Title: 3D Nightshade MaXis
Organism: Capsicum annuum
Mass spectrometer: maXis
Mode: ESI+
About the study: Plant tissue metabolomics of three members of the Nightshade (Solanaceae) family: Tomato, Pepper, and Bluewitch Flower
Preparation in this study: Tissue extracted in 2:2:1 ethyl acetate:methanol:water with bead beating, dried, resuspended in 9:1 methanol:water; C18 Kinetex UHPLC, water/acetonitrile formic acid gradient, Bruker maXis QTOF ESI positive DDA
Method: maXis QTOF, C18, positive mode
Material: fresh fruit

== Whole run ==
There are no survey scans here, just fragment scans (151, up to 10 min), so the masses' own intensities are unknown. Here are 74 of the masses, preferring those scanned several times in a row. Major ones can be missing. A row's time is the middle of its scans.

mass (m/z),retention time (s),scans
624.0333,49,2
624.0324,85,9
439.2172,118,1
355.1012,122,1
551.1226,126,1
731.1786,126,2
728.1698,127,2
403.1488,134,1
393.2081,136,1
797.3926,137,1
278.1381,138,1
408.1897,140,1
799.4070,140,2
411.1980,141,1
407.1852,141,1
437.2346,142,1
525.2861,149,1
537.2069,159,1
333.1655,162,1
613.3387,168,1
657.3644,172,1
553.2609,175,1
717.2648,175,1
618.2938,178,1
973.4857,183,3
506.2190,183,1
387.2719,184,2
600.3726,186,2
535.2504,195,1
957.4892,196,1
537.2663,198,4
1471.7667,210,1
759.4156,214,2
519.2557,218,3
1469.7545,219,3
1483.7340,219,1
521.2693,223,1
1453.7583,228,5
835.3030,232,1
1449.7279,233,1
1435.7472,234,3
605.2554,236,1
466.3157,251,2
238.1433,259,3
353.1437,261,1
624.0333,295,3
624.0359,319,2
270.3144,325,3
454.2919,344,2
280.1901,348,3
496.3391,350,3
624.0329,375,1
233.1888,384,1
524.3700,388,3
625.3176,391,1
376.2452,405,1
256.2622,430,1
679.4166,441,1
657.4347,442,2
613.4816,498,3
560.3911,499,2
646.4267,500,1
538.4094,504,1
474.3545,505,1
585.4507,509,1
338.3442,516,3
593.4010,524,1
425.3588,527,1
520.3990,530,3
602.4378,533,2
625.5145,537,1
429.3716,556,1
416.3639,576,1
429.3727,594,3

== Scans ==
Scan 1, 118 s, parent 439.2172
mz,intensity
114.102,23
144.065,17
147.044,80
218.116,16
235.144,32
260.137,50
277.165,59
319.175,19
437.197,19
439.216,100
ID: C20H31N4O7+; most likely C20H30N4O7 as [M+H]+. No structure assigned. Confidence 0.97. Likely class: Cinnamic acids and derivatives.
Peak formulas, by exact mass:
- 114.102 C5H12N3+
- 144.065 C6H10NO3+
- 147.044 C9H7O2+
- 235.144 C13H19N2O2+
- 439.216 C20H31N4O7+ precursor
Ranked candidates for C20H30N4O7 [M+H]+:
- N=C(NCCCCNC(=O)C=Cc1ccc(O)cc1)NC1OC(CO)C(O)C(O)C1O (in silico) 0.15
- none of these 0.85

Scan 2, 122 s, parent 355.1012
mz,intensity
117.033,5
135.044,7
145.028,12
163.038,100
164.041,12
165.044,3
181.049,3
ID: Chlorogenic Acid, C16H18O9, [M+H]+, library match (level 2). SMILES O=C(C=Cc1ccc(O)c(O)c1)OC1CC(O)(C(=O)O)CC(O)C1O Ambiguous: Cryptochlorogenic acid (O=C(C=Cc1ccc(O)c(O)c1)OC1C(O)CC(O)(C(=O)O)CC1O) fits too. Compound class: Organic oxygen compounds > Organooxygen compounds.
Peak formulas, by exact mass:
- 117.033 C8H5O+
- 135.044 C8H7O2+
- 145.028 C9H5O2+
- 163.038 C9H7O3+

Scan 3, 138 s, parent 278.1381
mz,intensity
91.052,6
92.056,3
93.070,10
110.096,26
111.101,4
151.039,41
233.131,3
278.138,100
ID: C15H19NO4, seen as [M+H]+. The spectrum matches Convolidine, COc1cc(C(=O)OC2CC3CCC(C2)N3)ccc1O (MSI level 2). Compound class: Benzenoids / Benzene and substituted derivatives.
Peak formulas, by exact mass:
- 93.070 C7H9+
- 110.096 C7H12N+ from *C1CC2CCC(C1)N2
- 151.039 C8H7O3+ from *C(=O)c1ccc(O)c(OC)c1
- 278.138 C15H20NO4+ precursor

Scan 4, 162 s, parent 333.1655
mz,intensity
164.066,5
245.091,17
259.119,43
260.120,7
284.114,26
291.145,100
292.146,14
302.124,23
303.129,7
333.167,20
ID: C15H21N6O3+; most likely C15H20N6O3 as [M+H]+. No structure assigned. Confidence 0.70.
Peak formulas, by exact mass:
- 245.091 C13H13N2O3+ (loss of C2H8N4)
- 259.119 C13H15N4O2+ (loss of C2H6N2O)
- 284.114 C14H14N5O2+
- 291.145 C14H19N4O3+ (loss of CH2N2)
- 302.124 C14H16N5O3+ (loss of CH5N)
- 333.167 C15H21N6O3+ precursor

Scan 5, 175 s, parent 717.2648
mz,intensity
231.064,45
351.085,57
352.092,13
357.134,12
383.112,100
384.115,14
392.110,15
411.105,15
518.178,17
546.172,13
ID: C38H41N2O12+; most likely C38H40N2O12 as [M+H]+. No structure assigned. Confidence 0.98.
Peak formulas, by exact mass:
- 231.064 C13H11O4+
- 357.134 C20H21O6+
- 383.112 C21H19O7+
Ranked candidates for C38H40N2O12 [M+H]+:
- COc1cc(C2c3c(cc(OC)c(O)c3OC)C=C(C(=O)NCC(O)c3ccc(O)cc3)C2C(=O)NCC(O)c2ccc(O)cc2)cc(OC)c1O (in silico) 0.17
- COc1cc(C=C(C(=O)NCC(O)c2ccc(O)cc2)C(=Cc2cc(OC)c(O)c(OC)c2)C(=O)NCC(O)c2ccc(O)cc2)cc(OC)c1O (in silico) 0.03
- none of these 0.80

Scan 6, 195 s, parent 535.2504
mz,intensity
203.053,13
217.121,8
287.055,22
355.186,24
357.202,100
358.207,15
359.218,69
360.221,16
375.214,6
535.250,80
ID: C26H40NaO10+; most likely C26H40O10 as [M+Na]+. No structure assigned. Confidence 0.81.
Peak formulas, by exact mass:
- 203.053 C6H12NaO6+
- 355.186 C20H28NaO4+
- 357.202 C20H30NaO4+
- 359.218 C20H32NaO4+
- 535.250 C26H40NaO10+ precursor

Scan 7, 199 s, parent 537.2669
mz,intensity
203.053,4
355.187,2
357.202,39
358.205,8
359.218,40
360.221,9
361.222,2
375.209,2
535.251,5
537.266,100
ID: C26H42NaO10+; most likely C26H42O10 as [M+Na]+. No structure assigned. Confidence 0.86.
Peak formulas, by exact mass:
- 203.053 C6H12NaO6+
- 355.187 C20H28NaO4+
- 357.202 C20H30NaO4+
- 359.218 C20H32NaO4+
- 537.266 C26H42NaO10+ precursor

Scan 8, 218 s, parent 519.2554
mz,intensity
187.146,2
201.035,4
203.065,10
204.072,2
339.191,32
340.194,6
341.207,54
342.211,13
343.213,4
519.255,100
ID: C26H40NaO9+; most likely C26H40O9 as [M+Na]+. No structure assigned. Confidence 0.95.
Peak formulas, by exact mass:
- 339.191 C20H28NaO3+
- 341.207 C20H30NaO3+
- 519.255 C26H40NaO9+ precursor

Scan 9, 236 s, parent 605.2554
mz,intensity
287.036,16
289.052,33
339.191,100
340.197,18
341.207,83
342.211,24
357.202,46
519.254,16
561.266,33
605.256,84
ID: C29H42NaO12+; most likely C29H42O12 as [M+Na]+. No structure assigned. Confidence 0.98.
Peak formulas, by exact mass:
- 289.052 C9H14NaO9+
- 339.191 C20H28NaO3+
- 341.207 C20H30NaO3+
- 357.202 C20H30NaO4+
- 519.254 C26H40NaO9+ (loss of C3H2O3)
- 561.266 C28H42NaO10+ (loss of CO2)
- 605.256 C29H42NaO12+ precursor

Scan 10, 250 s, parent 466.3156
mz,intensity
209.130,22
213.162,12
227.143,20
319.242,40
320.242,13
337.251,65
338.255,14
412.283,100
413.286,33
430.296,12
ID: C26H43NO6, [M+H]+: glycocholic acid or an isomer (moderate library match). CC(CCC(=O)NCC(=O)O)C1CCC2C3C(O)CC4CC(O)CCC4(C)C3CC(O)C12C Ambiguous: glycohyocholic acid (CC(CCC(=O)NCC(=O)O)C1CCC2C3C(O)C(O)C4CC(O)CCC4(C)C3CCC12C) fits too. Class: Steroids and steroid derivatives.
Peak formulas, by exact mass:
- 213.162 C16H21+
- 227.143 C16H19O+
- 319.242 C24H31+
- 337.251 C24H33O+
- 412.283 C26H38NO3+ (loss of 3 H2O)
- 430.296 C26H40NO4+ (loss of 2 H2O)

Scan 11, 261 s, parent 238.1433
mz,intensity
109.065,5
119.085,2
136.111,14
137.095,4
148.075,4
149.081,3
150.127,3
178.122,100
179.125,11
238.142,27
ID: C13H20NO3+; most likely C13H19NO3 as [M+H]+. No structure assigned. Confidence 0.86.
Peak formulas, by exact mass:
- 109.065 C7H9O+
- 136.111 C9H14N+
- 137.095 C9H13O+
- 178.122 C11H16NO+ (loss of C2H4O2)
- 238.142 C13H20NO3+ precursor

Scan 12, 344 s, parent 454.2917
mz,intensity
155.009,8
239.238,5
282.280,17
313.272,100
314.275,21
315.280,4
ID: Level 3: LPE 16:0 | C21H44NO7P | [M+H]+.
Peak formulas, by exact mass:
- 155.009 C3H8O5P+
- 239.238 C16H31O+
- 282.280 C18H36NO+
- 313.272 C19H37O3+

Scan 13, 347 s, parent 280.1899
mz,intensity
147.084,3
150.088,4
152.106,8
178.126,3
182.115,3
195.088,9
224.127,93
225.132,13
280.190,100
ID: C16H26NO3+; most likely C16H25NO3 as [M+H]+. No structure assigned. Confidence 0.97.
Peak formulas, by exact mass:
- 152.106 C9H14NO+
- 224.127 C12H18NO3+ (loss of C4H8)
- 280.190 C16H26NO3+ precursor

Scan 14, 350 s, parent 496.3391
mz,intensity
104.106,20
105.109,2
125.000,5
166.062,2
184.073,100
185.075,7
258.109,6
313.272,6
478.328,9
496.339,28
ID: Level 3: LPC 16:0 | C24H50NO7P | [M+H]+.
Peak formulas, by exact mass:
- 104.106 C5H14NO+
- 125.000 C2H6O4P+
- 184.073 C5H15NO4P+
- 258.109 C8H21NO6P+
- 313.272 C19H37O3+
- 478.328 C24H49NO6P+ (loss of H2O)
- 496.339 C24H51NO7P+ precursor

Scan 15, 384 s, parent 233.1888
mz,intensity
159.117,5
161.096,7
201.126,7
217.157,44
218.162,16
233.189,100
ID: C16H25O+; most likely C16H24O as [M+H]+. No structure assigned. Confidence 0.74.
Peak formulas, by exact mass:
- 159.117 C12H15+ (loss of C4H10O)
- 161.096 C11H13O+ (loss of C5H12)
- 217.157 C15H21O+ (loss of CH4)
- 233.189 C16H25O+ precursor

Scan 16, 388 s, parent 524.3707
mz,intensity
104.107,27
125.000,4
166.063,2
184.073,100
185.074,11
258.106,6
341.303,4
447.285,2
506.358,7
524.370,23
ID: Lipid: LPC 18:0 (C26H54NO7P, [M+H]+).
Peak formulas, by exact mass:
- 104.107 C5H14NO+
- 184.073 C5H15NO4P+
- 341.303 C21H41O3+
- 506.358 C26H53NO6P+ (loss of H2O)
- 524.370 C26H55NO7P+ precursor

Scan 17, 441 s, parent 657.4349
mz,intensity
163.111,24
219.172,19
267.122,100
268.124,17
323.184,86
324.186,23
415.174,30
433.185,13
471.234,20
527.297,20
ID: [M+H]+ of C39H60O8; best candidate, uncertain: CC(C)(C)c1cc(CCC(=O)OCC(CO)(CO)COC(=O)CCc2cc(C(C)(C)C)c(O)c(C(C)(C)C)c2)cc(C(C)(C)C)c1O. Confidence 0.65. Likely class: Benzene and substituted derivatives.
Peak formulas, by exact mass:
- 163.111 C11H15O+
- 267.122 C14H19O5+
- 323.184 C18H27O5+
- 415.174 C23H27O7+
- 433.185 C23H29O8+
- 471.234 C27H35O7+
- 527.297 C31H43O7+
Ranked candidates for C39H60O8 [M+H]+:
- CC(C)(C)c1cc(CCC(=O)OCC(CO)(CO)COC(=O)CCc2cc(C(C)(C)C)c(O)c(C(C)(C)C)c2)cc(C(C)(C)C)c1O 0.65
- CC(C)(C)c1cc(CCC(=O)OCC(C)(COC(=O)CCc2cc(C(C)(C)C)c(O)c(C(C)(C)C)c2)C(O)O)cc(C(C)(C)C)c1O 0.07
- none of these 0.28

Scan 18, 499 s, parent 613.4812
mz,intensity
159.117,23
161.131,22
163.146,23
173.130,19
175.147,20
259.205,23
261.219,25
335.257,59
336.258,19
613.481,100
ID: C39H65O5+; most likely C39H64O5 as [M+H]+. No structure assigned. Confidence 0.95. Likely class: Glycerolipids.
Peak formulas, by exact mass:
- 159.117 C12H15+
- 161.131 C12H17+
- 175.147 C13H19+
- 259.205 C18H27O+
- 335.257 C21H35O3+
- 613.481 C39H65O5+ precursor

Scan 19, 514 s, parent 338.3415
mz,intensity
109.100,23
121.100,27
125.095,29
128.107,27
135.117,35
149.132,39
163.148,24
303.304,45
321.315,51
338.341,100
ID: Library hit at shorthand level: FA 22:1 amide | C22H43NO | [M+H]+. Compound class: fatty acid amide.
Peak formulas, by exact mass:
- 109.100 C8H13+
- 121.100 C9H13+
- 128.107 C7H14NO+
- 135.117 C10H15+
- 149.132 C11H17+
- 163.148 C12H19+
- 303.304 C22H39+ (loss of H2O + NH3)
- 321.315 C22H41O+ (loss of NH3)
- 338.341 C22H44NO+ precursor

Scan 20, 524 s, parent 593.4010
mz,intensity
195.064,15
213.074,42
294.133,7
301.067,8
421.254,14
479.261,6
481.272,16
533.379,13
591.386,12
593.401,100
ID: [M+Na]+ of C32H58O8; best candidate, uncertain: tris(2-ethylhexyl) 2-acetyloxypropane-1,2,3-tricarboxylate, CCCCC(CC)COC(=O)CC(CC(=O)OCC(CC)CCCC)(OC(C)=O)C(=O)OCC(CC)CCCC. Confidence 0.55. Likely class: Carboxylic acids and derivatives.
Peak formulas, by exact mass:
- 213.074 C8H14NaO5+
- 421.254 C22H38NaO6+
- 479.261 C24H40NaO8+
- 533.379 C30H54NaO6+ (loss of C2H4O2)
- 593.401 C32H58NaO8+ precursor
Ranked candidates for C32H58O8 [M+Na]+:
- tris(2-ethylhexyl) 2-acetyloxypropane-1,2,3-tricarboxylate, CCCCC(CC)COC(=O)CC(CC(=O)OCC(CC)CCCC)(OC(C)=O)C(=O)OCC(CC)CCCC 0.55
- CC(=O)OC(CC(=O)OCCCCCC(C)C)(CC(=O)OCCCCCC(C)C)C(=O)OCCCCCC(C)C 0.06
- none of these 0.39

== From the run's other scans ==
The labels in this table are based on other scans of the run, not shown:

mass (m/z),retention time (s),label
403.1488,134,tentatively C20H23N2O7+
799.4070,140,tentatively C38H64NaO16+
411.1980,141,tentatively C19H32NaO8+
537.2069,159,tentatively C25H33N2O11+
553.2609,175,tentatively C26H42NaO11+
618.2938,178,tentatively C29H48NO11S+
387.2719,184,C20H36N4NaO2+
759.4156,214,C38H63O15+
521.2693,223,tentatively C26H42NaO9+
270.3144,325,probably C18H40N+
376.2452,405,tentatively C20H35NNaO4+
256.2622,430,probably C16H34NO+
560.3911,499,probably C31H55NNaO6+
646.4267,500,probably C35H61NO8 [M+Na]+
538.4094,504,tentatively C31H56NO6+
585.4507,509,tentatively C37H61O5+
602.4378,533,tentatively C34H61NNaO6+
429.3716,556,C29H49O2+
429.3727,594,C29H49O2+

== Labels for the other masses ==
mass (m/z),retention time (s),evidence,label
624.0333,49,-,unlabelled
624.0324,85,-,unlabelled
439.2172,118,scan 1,probably C20H30N4O7 [M+H]+
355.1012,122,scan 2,"putatively Chlorogenic Acid or an isomer, C16H18O9 [M+H]+"
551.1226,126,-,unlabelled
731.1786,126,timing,probably [2M+Na]+ of the molecule that gives 355.1012 (putatively Chlorogenic Acid or an isomer)
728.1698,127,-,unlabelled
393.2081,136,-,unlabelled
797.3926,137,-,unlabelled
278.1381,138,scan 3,"putatively Convolidine, C15H19NO4 [M+H]+"
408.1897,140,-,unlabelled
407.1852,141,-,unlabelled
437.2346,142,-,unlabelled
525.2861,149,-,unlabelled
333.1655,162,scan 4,probably C15H20N6O3 [M+H]+
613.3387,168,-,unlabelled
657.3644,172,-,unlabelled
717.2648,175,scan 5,probably C38H40N2O12 [M+H]+
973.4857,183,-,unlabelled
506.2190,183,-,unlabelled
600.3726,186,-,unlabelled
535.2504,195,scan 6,probably C26H40O10 [M+Na]+
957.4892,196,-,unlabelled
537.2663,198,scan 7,probably C26H42O10 [M+Na]+
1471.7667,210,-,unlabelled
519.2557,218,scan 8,probably C26H40O9 [M+Na]+
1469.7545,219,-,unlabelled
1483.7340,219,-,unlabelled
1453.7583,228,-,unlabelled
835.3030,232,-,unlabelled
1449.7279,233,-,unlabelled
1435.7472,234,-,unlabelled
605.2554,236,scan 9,probably C29H42O12 [M+Na]+
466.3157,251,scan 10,"tentatively glycocholic acid or an isomer, C26H43NO6 [M+H]+"
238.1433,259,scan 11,probably C13H19NO3 [M+H]+
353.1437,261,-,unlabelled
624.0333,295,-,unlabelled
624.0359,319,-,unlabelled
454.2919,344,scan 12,"LPE 16:0, C21H44NO7P [M+H]+"
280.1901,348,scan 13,probably C16H25NO3 [M+H]+
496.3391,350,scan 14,"LPC 16:0, C24H50NO7P [M+H]+"
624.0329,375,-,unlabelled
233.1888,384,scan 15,probably C16H24O [M+H]+
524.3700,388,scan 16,"LPC 18:0, C26H54NO7P [M+H]+"
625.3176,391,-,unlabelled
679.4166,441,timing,"probably [M+Na]+ of the molecule that gives 657.4347 (C39H60O8), usually a lab contaminant"
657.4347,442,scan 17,"tentatively CC(C)(C)c1cc(CCC(=O)OCC(CO)(CO)COC(=O)CCc2cc(C(C)(C)C)c(O)c(C(C)(C)C)c2)cc(C(C)(C)C)c1O, C39H60O8 [M+H]+, usually a lab contaminant"
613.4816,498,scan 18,probably C39H64O5 [M+H]+
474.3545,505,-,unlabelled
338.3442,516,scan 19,"putatively FA 22:1 amide, C22H43NO [M+H]+, usually a lab contaminant"
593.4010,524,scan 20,"tentatively tris(2-ethylhexyl) 2-acetyloxypropane-1,2,3-tricarboxylate, C32H58O8 [M+Na]+, usually a lab contaminant"
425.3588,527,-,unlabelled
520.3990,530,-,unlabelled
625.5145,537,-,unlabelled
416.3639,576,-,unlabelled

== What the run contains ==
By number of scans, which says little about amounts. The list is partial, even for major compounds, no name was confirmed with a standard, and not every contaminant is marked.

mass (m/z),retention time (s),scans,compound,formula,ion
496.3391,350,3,LPC 16:0,C24H50NO7P,[M+H]+
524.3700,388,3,LPC 18:0,C26H54NO7P,[M+H]+
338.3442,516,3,"putatively FA 22:1 amide, usually a lab contaminant",C22H43NO,[M+H]+
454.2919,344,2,LPE 16:0,C21H44NO7P,[M+H]+
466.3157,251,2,tentatively glycocholic acid or an isomer,C26H43NO6,[M+H]+
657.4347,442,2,"tentatively CC(C)(C)c1cc(CCC(=O)OCC(CO)(CO)COC(=O)CCc2cc(C(C)(C)C)c(O)c(C(C)(C)C)c2)cc(C(C)(C)C)c1O, usually a lab contaminant",C39H60O8,[M+H]+
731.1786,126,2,putatively Chlorogenic Acid or an isomer,C16H18O9,probably [2M+Na]+
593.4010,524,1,"tentatively tris(2-ethylhexyl) 2-acetyloxypropane-1,2,3-tricarboxylate, usually a lab contaminant",C32H58O8,[M+Na]+
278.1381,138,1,putatively Convolidine,C15H19NO4,[M+H]+